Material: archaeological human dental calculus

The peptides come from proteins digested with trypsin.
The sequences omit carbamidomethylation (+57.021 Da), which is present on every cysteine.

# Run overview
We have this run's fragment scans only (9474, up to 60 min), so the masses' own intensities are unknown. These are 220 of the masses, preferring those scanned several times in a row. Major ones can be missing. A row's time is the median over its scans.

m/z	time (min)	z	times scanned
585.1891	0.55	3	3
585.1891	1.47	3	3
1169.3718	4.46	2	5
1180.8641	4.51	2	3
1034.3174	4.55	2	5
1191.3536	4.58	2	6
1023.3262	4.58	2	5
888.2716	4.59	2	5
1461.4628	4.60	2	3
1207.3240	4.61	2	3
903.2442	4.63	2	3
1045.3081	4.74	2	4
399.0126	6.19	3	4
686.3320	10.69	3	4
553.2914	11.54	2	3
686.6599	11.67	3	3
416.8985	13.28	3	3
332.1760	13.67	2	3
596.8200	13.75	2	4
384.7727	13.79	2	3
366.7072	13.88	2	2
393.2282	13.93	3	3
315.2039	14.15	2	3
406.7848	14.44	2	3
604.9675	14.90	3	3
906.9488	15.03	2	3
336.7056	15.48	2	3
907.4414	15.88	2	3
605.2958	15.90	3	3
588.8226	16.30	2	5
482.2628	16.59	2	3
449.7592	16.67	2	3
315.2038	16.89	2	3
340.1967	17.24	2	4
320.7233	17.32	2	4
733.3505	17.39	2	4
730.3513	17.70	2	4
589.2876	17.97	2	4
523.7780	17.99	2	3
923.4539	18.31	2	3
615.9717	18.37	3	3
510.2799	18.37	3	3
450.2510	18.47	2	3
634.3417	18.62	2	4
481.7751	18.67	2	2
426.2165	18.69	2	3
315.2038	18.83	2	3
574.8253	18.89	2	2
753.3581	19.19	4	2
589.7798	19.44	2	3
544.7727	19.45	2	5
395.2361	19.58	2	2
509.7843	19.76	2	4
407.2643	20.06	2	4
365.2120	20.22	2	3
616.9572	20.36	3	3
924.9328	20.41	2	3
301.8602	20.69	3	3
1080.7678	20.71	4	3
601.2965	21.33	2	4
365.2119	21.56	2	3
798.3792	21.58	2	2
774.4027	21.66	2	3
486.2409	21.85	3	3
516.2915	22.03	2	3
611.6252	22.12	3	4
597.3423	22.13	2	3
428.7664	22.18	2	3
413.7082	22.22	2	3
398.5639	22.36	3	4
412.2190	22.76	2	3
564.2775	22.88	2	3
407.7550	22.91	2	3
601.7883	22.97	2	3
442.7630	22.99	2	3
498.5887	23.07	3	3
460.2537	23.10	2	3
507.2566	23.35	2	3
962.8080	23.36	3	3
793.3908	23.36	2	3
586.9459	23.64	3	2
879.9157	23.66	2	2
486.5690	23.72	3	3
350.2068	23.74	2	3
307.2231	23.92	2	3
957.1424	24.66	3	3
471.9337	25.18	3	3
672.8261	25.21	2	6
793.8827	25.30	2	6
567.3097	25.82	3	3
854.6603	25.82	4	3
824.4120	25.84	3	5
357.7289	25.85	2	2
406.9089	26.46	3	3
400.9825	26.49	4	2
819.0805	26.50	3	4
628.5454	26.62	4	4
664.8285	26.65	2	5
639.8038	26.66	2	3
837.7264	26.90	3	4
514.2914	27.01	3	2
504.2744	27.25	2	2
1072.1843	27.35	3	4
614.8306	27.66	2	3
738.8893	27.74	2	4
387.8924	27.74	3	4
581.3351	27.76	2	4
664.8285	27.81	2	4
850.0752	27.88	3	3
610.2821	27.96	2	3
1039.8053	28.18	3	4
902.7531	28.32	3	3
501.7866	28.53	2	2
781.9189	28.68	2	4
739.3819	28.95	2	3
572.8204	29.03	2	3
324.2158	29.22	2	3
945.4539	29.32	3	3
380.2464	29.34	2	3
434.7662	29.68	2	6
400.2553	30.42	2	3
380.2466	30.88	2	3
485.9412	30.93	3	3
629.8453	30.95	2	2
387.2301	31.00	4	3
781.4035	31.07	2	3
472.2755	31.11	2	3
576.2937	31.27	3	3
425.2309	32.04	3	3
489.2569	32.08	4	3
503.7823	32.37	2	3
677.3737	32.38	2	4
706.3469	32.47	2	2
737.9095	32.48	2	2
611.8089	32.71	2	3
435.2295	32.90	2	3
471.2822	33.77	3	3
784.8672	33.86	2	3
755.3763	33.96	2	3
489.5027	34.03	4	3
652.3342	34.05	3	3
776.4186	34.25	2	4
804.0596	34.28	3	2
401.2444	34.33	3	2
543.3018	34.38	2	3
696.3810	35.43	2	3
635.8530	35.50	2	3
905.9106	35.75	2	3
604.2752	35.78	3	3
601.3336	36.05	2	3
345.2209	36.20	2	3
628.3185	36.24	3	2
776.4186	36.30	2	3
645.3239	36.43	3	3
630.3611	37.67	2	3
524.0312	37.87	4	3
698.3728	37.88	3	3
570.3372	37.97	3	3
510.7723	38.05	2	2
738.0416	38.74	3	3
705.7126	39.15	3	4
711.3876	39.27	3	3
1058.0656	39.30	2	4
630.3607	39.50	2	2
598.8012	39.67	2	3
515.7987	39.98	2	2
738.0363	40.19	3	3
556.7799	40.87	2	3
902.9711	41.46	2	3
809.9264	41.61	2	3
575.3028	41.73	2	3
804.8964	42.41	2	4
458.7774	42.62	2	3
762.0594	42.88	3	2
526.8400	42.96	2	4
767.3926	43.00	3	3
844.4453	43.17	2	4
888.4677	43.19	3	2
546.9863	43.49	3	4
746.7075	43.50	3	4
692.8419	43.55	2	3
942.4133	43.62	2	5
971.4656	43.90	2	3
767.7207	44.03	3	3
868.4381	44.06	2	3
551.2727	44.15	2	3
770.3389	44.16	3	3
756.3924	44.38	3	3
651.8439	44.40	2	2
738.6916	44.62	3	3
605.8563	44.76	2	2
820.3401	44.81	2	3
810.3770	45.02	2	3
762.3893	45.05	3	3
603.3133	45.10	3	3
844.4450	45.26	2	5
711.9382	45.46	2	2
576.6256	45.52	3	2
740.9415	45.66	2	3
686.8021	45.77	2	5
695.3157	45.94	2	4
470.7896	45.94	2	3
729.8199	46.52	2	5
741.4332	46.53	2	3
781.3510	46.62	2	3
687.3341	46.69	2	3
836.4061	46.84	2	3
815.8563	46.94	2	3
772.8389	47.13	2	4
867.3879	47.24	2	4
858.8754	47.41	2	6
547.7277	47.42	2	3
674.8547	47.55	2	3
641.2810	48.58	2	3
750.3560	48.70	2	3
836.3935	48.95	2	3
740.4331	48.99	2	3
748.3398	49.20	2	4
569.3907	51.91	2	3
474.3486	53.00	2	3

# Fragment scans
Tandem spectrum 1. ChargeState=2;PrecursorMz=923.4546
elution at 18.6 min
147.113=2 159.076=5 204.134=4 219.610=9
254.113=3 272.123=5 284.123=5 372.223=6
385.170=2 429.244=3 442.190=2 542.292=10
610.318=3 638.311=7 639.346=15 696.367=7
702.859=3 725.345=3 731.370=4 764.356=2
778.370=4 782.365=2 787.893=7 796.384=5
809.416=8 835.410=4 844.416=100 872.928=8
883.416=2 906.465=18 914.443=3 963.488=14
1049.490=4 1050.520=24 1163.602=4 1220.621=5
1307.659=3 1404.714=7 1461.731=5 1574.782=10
Best match: TGP[Oxidation]P[Oxidation]GPSGISGPP[Oxidation]GPP[Oxidation]GPAGK
Confidence: 90%
Other candidates: n/a
Fragment ions: 844.416 = y19 2+ | 1050.520 = y12 | 906.465 = y10 | 639.346 = y7 | 963.488 = y11 | 1574.782 = y18 | 542.292 = y6 | 872.928 = y20 2+ | 809.416 = y9 | 787.893 = y18 2+ | 1404.714 = y16 | 696.367 = y8 | 372.223 = y4 | 796.384 = b9 | 1220.621 = y14 | 1461.731 = y17 | 284.123 = int(GP[Oxidation]P[Oxidation]) | 159.076 = b2 | 272.123 = b3 | 204.134 = y2 | 731.370 = y17 2+ | 835.410 = y19-H2O 2+ | 1163.602 = y13 | 778.370 = b9-H2O | 914.443 = prec-H2O 2+ | 254.113 = b3-H2O | 702.859 = y16 2+ | 429.244 = y5 | 1307.659 = y15 | 147.113 = y1 | 385.170 = b4 | 883.416 = b10 | 442.190 = b5

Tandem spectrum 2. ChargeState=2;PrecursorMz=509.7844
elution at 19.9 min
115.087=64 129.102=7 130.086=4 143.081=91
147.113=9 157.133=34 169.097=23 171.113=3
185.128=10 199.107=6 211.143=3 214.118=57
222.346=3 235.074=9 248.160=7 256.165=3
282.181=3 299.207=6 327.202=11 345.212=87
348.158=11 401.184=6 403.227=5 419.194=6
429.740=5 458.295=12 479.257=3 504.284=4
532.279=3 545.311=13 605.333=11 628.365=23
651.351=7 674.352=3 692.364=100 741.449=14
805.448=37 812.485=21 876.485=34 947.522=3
Best match: AAALSM[Oxidation]IPTK
Confidence: 99%
Other candidates: n/a
Fragment ions: 692.364 = y6 | 143.081 = b2 | 345.212 = y3 | 115.087 = a2 | 214.118 = b3 | 805.448 = y7 | 157.133 = int(AL-CO) | 876.485 = y8 | 628.365 = y6-CH4SO | 812.485 = y8-CH4SO | 741.449 = y7-CH4SO | 458.295 = y4 | 605.333 = y5 | 327.202 = b4 | 348.158 = int(LSM[Oxidation]) | 185.128 = int(AL) | 235.074 = int(SM[Oxidation]) | 147.113 = y1 | 129.102 = y1-H2O | 248.160 = y2 | 419.194 = int(ALSM[Oxidation]) | 299.207 = a4 | 199.107 = int(PT) | 429.740 = y8-H2O 2+ | 403.227 = y7 2+ | 130.086 = y1-NH3 | 674.352 = b7 | 211.143 = int(IP) | 171.113 = int(PT-CO) | 256.165 = int(AAL) | 947.522 = y9

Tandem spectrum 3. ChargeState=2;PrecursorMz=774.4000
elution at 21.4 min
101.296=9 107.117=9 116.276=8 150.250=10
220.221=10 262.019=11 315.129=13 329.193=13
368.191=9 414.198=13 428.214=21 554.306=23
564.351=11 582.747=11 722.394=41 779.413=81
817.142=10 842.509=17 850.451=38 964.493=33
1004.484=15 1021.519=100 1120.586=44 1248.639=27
Best match: GEIGAVGNAGPAGPAGPR
Confidence: 99%
Other candidates: n/a
Fragment ions: 1021.519 = y12 | 779.413 = y9 | 1120.586 = y13 | 722.394 = y8 | 850.451 = y10 | 964.493 = y11 | 1248.639 = y15 | 554.306 = y6 | 428.214 = b5 | 1004.484 = y12-NH3 | 329.193 = y3

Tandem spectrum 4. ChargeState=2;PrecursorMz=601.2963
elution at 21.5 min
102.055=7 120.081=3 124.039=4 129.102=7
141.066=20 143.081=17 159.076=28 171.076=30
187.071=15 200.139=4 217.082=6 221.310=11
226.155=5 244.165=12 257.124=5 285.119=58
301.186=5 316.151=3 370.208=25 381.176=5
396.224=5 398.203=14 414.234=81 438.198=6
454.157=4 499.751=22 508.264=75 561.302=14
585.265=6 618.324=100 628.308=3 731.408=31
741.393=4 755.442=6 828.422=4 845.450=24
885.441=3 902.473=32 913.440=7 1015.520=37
Best match: GEP[Oxidation]GNIGFP[Oxidation]GPK
Confidence: 90%
Other candidates: n/a
Fragment ions: 618.324 = y6 | 414.234 = y4 | 508.264 = y10 2+ | 285.119 = int(P[Oxidation]GN) | 1015.520 = y10 | 902.473 = y9 | 731.408 = y7 | 171.076 = int(P[Oxidation]G) | 159.076 = a2 | 845.450 = y8 | 499.751 = y10-NH3 2+ | 143.081 = int(P[Oxidation]G-CO) | 187.071 = b2 | 398.203 = int(P[Oxidation]GNI) | 561.302 = y5 | 244.165 = y2 | 102.055 = immonium E | 129.102 = y1-H2O | 301.186 = y3 | 226.155 = y2-H2O | 396.224 = y4-H2O | 828.422 = y8-NH3 | 454.157 = b5-NH3 | 885.441 = y9-NH3 | 120.081 = immonium F

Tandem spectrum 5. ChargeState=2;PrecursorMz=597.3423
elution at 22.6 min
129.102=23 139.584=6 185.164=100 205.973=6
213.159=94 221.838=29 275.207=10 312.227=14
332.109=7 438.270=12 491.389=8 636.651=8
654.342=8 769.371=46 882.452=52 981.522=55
Best match: VLVLDTDYKK
Confidence: 99%
Other candidates: n/a
Fragment ions: 185.164 = a2 | 213.159 = b2 | 981.522 = y8 | 882.452 = y7 | 769.371 = y6 | 129.102 = y1-H2O | 312.227 = b3 | 438.270 = y3 | 275.207 = y2 | 654.342 = y5 | 332.109 = int(DTD)

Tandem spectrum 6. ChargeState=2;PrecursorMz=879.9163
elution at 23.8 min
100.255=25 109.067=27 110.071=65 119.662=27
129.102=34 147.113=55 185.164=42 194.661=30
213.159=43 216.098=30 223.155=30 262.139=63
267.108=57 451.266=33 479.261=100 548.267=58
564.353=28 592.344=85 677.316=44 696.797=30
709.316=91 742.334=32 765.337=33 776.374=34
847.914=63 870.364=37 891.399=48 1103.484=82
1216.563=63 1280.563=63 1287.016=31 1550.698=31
Best match: VIEHIM[Oxidation]EDLDTNADK
Confidence: 99%
Other candidates: n/a
Fragment ions: 479.261 = b4 | 709.316 = y12 2+ | 592.344 = b5 | 1103.484 = y10-CH4SO | 110.071 = immonium H | 847.914 = prec-CH4SO 2+ | 1216.563 = y11-CH4SO | 262.139 = y2 | 1280.563 = y11 | 548.267 = y5 | 267.108 = int(EH) | 147.113 = y1 | 891.399 = y8 | 677.316 = y12-CH4SO 2+ | 213.159 = b2 | 185.164 = a2 | 776.374 = y7 | 129.102 = y1-H2O | 451.266 = a4 | 216.098 = int(TN) | 564.353 = a5

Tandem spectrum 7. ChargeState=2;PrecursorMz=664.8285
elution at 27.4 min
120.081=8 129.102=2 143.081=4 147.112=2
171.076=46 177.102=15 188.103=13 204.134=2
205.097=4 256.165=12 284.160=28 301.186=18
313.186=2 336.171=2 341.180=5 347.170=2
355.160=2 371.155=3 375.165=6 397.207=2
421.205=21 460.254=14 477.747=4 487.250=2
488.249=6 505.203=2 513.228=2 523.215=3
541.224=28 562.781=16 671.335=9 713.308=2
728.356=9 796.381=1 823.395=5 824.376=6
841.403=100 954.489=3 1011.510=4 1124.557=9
Best match: GFP[Oxidation]GLP[Oxidation]GPSGEPGK
Confidence: 90%
Other candidates: n/a
Fragment ions: 841.403 = y9 | 171.076 = int(P[Oxidation]G) | 541.224 = int(P[Oxidation]GPSGE) | 284.160 = y3-NH3 | 421.205 = y9 2+ | 301.186 = y3 | 562.781 = y12 2+ | 177.102 = a2 | 460.254 = a5 | 1124.557 = y12 | 671.335 = y7 | 728.356 = y8 | 120.081 = immonium F | 488.249 = b5 | 824.376 = y9-NH3 | 375.165 = b4 | 823.395 = y9-H2O | 341.180 = int(GLP[Oxidation]G) | 1011.510 = y11 | 205.097 = b2 | 143.081 = int(P[Oxidation]G-CO) | 477.747 = y10 2+ | 954.489 = y10 | 371.155 = int(PSGE) | 147.112 = y1 | 204.134 = y2 | 487.250 = y5 | 397.207 = int(P[Oxidation]GLP[Oxidation]) | 347.170 = a4 | 129.102 = y1-H2O | 336.171 = y7 2+ | 355.160 = int(P[Oxidation]GPS)

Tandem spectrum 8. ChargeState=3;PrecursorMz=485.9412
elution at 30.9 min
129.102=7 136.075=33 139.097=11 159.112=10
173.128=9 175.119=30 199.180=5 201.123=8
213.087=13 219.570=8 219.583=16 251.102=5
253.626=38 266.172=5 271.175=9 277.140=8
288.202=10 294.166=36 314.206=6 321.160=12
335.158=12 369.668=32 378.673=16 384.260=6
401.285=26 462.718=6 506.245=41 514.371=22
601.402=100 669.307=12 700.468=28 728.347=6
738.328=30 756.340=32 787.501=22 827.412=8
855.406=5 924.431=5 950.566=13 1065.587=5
Best match: RHPDYSVSLLLR
Confidence: 99%
Other candidates: n/a
Fragment ions: 601.402 = y5 | 506.245 = b4 | 253.626 = b4 2+ | 294.166 = b2 | 136.075 = immonium Y | 756.340 = b6 | 369.668 = b6-H2O 2+ | 175.119 = y1 | 738.328 = b6-H2O | 700.468 = y6 | 401.285 = y3 | 787.501 = y7 | 514.371 = y4 | 378.673 = b6 2+ | 950.566 = y8 | 213.087 = int(PD) | 669.307 = b5 | 335.158 = b5 2+ | 288.202 = y2 | 173.128 = int(SL-CO) | 271.175 = y2-NH3 | 277.140 = b2-NH3 | 201.123 = int(SL) | 827.412 = a7 | 384.260 = y3-NH3 | 314.206 = int(SLL) | 462.718 = b8-H2O 2+ | 728.347 = a6 | 924.431 = b8-H2O | 1065.587 = y9 | 855.406 = b7 | 266.172 = a2 | 251.102 = int(YS)

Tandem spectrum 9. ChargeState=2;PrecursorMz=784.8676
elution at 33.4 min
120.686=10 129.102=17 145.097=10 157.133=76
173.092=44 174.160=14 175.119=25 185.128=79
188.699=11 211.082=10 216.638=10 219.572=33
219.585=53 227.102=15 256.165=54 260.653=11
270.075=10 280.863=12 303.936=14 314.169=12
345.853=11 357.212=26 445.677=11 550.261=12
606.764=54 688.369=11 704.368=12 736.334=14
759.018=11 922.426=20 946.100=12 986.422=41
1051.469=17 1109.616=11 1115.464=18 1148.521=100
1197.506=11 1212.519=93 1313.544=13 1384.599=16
Best match: AIATPESYADM[Oxidation]LDR
Confidence: 99%
Other candidates: n/a
Fragment ions: 1148.521 = y10-CH4SO | 1212.519 = y10 | 185.128 = b2 | 157.133 = a2 | 256.165 = b3 | 606.764 = y10 2+ | 173.092 = int(AT) | 986.422 = y8 | 357.212 = b4 | 175.119 = y1 | 922.426 = y8-CH4SO | 1115.464 = y9 | 1051.469 = y9-CH4SO | 1384.599 = y12 | 227.102 = int(PE) | 736.334 = y6 | 550.261 = y4 | 145.097 = int(AT-CO)

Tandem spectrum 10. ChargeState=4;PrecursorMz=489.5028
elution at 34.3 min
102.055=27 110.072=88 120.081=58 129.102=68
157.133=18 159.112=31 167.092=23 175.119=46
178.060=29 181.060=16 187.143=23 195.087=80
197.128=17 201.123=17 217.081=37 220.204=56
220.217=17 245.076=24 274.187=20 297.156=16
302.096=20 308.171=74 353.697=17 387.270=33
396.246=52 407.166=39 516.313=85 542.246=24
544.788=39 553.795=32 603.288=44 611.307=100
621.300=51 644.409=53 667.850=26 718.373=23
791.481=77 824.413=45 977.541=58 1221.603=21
Best match: LGHPDTLN[Deamidated]Q[Deamidated]GEFKELVR
Confidence: 99%
Other candidates: n/a
Fragment ions: 611.307 = y10 2+ | 110.072 = immonium H | 516.313 = y4 | 195.087 = int(GH) | 791.481 = y6 | 308.171 = b3 | 120.081 = immonium F | 977.541 = y8 | 644.409 = y5 | 396.246 = y6 2+ | 621.300 = b6 | 175.119 = y1 | 824.413 = y14 2+ | 603.288 = b6-H2O | 544.788 = y9-H2O 2+ | 407.166 = int(GHPD) | 217.081 = int(DT) | 387.270 = y3 | 553.795 = y9 2+ | 102.055 = immonium E | 667.850 = y11 2+ | 542.246 = int(PDTLN[Deamidated]) | 245.076 = int(N[Deamidated]Q[Deamidated]) | 718.373 = y12 2+ | 167.092 = int(GH-CO) | 1221.603 = y10 | 274.187 = y2 | 302.096 = int(N[Deamidated]Q[Deamidated]G)

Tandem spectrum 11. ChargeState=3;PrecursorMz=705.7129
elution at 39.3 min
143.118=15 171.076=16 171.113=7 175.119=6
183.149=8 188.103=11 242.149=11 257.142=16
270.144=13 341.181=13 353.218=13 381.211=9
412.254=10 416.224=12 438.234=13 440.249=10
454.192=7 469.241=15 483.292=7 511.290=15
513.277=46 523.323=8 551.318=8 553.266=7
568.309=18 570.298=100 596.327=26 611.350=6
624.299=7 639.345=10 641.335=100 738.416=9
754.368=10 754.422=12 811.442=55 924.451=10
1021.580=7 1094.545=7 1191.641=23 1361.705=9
Best match: GLP[Oxidation]GVAGAVGEP[Oxidation]GPLGIAGPP[Oxidation]GAR
Confidence: 70%
Other candidates: n/a
Fragment ions: 641.335 = y7 | 570.298 = y6 | 811.442 = y9 | 513.277 = y5 | 596.327 = y13 2+ | 1191.641 = y13 | 568.309 = b7 | 171.076 = int(P[Oxidation]G) | 257.142 = y5 2+ | 469.241 = int(P[Oxidation]GVAGA) | 143.118 = a2 | 511.290 = b6 | 341.181 = b4 | 438.234 = int(P[Oxidation]GPLG) | 270.144 = int(P[Oxidation]GV) | 416.224 = y4 | 754.422 = y8 | 242.149 = int(GIA) | 412.254 = a5 | 639.345 = b8 | 440.249 = b5 | 381.211 = int(P[Oxidation]GPL) | 738.416 = b9 | 1361.705 = b16 | 551.318 = int(P[Oxidation]GPLGI) | 483.292 = a6 | 553.266 = y6-NH3 | 171.113 = b2 | 1021.580 = y11 | 1094.545 = b13 | 611.350 = a8 | 175.119 = y1

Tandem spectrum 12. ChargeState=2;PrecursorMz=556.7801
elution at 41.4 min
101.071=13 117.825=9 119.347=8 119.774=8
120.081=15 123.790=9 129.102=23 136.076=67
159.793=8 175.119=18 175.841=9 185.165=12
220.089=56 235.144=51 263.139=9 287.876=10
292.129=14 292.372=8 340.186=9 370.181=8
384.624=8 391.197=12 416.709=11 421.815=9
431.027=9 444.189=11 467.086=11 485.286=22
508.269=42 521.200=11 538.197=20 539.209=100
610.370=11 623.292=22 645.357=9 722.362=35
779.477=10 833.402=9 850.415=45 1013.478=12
Best match: VYQVN[Deamidated]WFR
Confidence: 99%
Other candidates: n/a
Fragment ions: 136.076 = immonium Y | 235.144 = a2 | 850.415 = y6 | 508.269 = y3 | 722.362 = y5 | 623.292 = y4 | 175.119 = y1 | 120.081 = immonium F | 292.129 = int(YQ) | 101.071 = immonium Q | 391.197 = b3 | 1013.478 = y7 | 833.402 = y6-NH3 | 263.139 = b2

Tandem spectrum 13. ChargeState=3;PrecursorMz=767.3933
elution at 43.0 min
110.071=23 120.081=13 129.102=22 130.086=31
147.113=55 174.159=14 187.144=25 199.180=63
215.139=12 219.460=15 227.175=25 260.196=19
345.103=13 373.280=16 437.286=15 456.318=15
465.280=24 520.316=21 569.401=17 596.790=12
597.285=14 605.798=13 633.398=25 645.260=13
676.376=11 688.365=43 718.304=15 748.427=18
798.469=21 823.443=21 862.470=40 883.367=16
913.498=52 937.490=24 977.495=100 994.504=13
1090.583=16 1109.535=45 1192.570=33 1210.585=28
Best match: IITHPNFNGN[Deamidated]TLDNDIM[Oxidation]LIK
Confidence: 90%
Other candidates: IITHPNFN[Deamidated]GNTLDNDIM[Oxidation]LIK [10%]
The site of the modification is ambiguous.
Fragment ions for the leading candidate: 977.495 = y8 | 199.180 = a2 | 147.113 = y1 | 913.498 = y8-CH4SO | 1109.535 = b10 | 862.470 = y7 | 1192.570 = b11-H2O | 130.086 = y1-NH3 | 1210.585 = b11 | 187.144 = y3 2+ | 227.175 = b2 | 633.398 = y5 | 937.490 = b8 | 465.280 = b4 | 110.071 = immonium H | 129.102 = y1-H2O | 520.316 = y4 | 823.443 = b7 | 798.469 = y7-CH4SO | 260.196 = y2 | 748.427 = y6 | 569.401 = y5-CH4SO | 373.280 = y3 | 1090.583 = y9 | 456.318 = y4-CH4SO | 437.286 = a4 | 597.285 = b11-NH3 2+ | 605.798 = b11 2+ | 645.260 = int(PNFNGN[Deamidated]) | 345.103 = int(DND) | 994.504 = b9 | 120.081 = immonium F | 596.790 = b11-H2O 2+ | 215.139 = int(IT) | 676.376 = b6

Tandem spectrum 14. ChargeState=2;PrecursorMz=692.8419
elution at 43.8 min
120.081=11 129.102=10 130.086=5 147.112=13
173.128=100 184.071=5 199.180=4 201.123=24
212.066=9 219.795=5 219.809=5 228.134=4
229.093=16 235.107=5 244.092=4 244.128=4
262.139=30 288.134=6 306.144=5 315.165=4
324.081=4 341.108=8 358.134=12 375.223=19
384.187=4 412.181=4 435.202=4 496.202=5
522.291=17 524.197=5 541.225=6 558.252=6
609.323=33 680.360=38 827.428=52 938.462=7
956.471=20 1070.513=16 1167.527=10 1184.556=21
Best match: SLNNQ[Deamidated]FASFIDK
Confidence: 98%
Other candidates: n/a
Fragment ions: 173.128 = a2 | 827.428 = y7 | 680.360 = y6 | 609.323 = y5 | 262.139 = y2 | 201.123 = b2 | 1184.556 = y10 | 956.471 = y8 | 375.223 = y3 | 522.291 = y4 | 229.093 = int(NN) | 1070.513 = y9 | 147.112 = y1 | 358.134 = int(NNQ[Deamidated]) | 120.081 = immonium F | 1167.527 = y10-NH3 | 129.102 = y1-H2O | 938.462 = y8-H2O | 558.252 = b5 | 288.134 = int(FAS-H2O) | 541.225 = b5-NH3 | 306.144 = int(FAS) | 235.107 = int(SF) | 130.086 = y1-NH3 | 315.165 = b3 | 412.181 = b4-NH3 | 228.134 = int(LN) | 244.128 = y2-H2O | 244.092 = int(NQ[Deamidated])

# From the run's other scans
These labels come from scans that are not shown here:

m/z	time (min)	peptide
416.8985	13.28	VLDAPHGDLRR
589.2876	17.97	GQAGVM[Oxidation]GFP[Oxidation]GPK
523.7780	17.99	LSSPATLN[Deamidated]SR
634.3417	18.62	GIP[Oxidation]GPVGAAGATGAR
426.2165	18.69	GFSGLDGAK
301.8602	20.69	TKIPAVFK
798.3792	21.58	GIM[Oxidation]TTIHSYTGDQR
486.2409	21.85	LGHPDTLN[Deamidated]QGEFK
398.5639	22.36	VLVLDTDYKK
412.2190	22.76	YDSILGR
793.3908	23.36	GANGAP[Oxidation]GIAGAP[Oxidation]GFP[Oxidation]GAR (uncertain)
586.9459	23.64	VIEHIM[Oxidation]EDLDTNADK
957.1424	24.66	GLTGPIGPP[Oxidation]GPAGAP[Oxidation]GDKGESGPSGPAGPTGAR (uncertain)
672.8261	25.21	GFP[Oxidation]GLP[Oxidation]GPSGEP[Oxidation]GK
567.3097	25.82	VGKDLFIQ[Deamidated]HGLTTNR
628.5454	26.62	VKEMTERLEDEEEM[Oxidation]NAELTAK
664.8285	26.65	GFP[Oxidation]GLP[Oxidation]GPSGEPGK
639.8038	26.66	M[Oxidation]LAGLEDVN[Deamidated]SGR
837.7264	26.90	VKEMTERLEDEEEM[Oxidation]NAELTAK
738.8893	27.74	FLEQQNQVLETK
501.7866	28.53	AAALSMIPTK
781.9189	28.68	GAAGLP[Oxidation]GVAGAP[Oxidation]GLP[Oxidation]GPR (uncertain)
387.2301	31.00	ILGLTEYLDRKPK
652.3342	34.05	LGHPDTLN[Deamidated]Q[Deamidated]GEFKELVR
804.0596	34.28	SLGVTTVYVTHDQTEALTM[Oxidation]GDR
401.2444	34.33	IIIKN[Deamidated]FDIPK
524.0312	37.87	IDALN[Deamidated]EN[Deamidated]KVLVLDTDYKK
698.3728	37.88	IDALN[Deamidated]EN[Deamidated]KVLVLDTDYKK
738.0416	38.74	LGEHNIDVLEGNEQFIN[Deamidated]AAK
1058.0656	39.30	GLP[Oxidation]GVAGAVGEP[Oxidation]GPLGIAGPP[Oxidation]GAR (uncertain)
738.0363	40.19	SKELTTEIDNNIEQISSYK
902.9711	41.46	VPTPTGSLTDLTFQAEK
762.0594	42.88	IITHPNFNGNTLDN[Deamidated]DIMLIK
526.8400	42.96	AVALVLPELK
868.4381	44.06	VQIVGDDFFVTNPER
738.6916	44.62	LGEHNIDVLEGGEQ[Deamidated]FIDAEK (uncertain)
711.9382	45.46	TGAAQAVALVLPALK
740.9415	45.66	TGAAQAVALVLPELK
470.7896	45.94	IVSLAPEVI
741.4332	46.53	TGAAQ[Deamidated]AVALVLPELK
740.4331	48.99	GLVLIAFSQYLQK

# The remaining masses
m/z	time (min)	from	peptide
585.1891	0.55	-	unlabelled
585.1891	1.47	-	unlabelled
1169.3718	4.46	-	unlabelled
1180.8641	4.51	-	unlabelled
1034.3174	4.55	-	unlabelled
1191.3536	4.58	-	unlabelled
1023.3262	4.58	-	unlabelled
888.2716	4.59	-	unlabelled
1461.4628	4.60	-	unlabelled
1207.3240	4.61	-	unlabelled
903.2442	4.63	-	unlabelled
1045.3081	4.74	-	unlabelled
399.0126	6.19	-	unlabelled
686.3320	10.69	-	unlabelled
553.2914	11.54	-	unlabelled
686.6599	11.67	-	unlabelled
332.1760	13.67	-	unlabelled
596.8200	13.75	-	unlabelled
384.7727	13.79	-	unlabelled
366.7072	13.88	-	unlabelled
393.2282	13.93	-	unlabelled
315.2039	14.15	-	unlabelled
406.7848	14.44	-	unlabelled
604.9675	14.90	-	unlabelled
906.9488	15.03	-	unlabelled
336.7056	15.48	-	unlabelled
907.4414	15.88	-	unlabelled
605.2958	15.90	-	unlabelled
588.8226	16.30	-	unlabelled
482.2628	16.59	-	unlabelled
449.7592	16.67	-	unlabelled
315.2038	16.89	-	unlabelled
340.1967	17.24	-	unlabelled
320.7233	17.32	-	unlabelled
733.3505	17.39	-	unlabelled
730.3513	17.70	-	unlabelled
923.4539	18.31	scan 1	TGP[Oxidation]P[Oxidation]GPSGISGPP[Oxidation]GPP[Oxidation]GPAGK
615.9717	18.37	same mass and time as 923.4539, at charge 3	TGP[Oxidation]P[Oxidation]GPSGISGPP[Oxidation]GPP[Oxidation]GPAGK
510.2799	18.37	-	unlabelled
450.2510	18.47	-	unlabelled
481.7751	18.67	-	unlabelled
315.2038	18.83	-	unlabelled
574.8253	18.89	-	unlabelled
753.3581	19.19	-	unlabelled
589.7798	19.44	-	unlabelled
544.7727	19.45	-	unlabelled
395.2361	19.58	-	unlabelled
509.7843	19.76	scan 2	AAALSM[Oxidation]IPTK
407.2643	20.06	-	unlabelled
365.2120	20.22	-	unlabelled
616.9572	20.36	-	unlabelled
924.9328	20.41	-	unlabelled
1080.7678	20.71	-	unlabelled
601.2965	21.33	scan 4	GEP[Oxidation]GNIGFP[Oxidation]GPK
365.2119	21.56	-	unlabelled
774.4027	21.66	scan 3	GEIGAVGNAGPAGPAGPR
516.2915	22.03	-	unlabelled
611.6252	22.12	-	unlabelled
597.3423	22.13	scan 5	VLVLDTDYKK
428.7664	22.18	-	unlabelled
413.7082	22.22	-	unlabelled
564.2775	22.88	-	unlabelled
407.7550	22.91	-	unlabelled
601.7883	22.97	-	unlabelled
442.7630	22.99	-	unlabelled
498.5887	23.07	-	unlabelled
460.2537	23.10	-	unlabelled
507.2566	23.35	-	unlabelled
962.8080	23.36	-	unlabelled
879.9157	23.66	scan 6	VIEHIM[Oxidation]EDLDTNADK
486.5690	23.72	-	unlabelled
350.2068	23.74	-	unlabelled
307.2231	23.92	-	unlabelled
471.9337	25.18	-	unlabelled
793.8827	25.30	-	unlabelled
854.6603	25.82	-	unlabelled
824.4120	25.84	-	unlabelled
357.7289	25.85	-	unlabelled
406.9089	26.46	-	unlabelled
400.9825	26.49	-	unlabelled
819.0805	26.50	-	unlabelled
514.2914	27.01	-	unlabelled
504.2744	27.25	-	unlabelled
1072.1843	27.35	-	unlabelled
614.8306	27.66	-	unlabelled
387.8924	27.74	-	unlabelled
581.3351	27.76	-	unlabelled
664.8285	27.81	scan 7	GFP[Oxidation]GLP[Oxidation]GPSGEPGK
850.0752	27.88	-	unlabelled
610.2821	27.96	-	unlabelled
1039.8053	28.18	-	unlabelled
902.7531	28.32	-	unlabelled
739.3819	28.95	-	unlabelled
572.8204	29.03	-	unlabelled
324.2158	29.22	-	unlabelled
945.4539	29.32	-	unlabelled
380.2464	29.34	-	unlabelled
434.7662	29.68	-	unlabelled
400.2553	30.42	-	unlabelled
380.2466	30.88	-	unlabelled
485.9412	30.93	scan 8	RHPDYSVSLLLR
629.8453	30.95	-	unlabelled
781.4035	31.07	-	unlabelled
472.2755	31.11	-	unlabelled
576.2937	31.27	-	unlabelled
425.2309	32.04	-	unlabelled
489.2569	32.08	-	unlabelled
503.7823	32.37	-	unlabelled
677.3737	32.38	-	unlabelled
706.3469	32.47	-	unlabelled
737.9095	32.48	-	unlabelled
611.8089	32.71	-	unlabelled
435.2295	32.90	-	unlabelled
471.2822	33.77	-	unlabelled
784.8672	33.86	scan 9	AIATPESYADM[Oxidation]LDR
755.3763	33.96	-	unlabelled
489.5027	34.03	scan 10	LGHPDTLN[Deamidated]Q[Deamidated]GEFKELVR
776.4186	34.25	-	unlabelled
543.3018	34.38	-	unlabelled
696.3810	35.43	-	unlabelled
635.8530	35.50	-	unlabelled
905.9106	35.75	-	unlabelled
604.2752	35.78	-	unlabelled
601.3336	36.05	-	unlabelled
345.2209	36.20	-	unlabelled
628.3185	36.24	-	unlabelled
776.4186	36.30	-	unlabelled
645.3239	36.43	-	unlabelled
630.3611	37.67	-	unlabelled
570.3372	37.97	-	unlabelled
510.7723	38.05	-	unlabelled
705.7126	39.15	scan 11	GLP[Oxidation]GVAGAVGEP[Oxidation]GPLGIAGPP[Oxidation]GAR (uncertain)
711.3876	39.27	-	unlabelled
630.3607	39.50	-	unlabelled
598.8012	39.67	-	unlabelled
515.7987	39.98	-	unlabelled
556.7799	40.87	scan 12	VYQVN[Deamidated]WFR
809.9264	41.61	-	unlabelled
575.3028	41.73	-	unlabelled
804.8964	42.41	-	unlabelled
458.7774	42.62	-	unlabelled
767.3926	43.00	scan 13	IITHPNFNGN[Deamidated]TLDNDIM[Oxidation]LIK (site uncertain)
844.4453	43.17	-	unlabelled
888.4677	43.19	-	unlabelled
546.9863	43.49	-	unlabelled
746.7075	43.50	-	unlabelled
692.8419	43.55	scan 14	SLNNQ[Deamidated]FASFIDK
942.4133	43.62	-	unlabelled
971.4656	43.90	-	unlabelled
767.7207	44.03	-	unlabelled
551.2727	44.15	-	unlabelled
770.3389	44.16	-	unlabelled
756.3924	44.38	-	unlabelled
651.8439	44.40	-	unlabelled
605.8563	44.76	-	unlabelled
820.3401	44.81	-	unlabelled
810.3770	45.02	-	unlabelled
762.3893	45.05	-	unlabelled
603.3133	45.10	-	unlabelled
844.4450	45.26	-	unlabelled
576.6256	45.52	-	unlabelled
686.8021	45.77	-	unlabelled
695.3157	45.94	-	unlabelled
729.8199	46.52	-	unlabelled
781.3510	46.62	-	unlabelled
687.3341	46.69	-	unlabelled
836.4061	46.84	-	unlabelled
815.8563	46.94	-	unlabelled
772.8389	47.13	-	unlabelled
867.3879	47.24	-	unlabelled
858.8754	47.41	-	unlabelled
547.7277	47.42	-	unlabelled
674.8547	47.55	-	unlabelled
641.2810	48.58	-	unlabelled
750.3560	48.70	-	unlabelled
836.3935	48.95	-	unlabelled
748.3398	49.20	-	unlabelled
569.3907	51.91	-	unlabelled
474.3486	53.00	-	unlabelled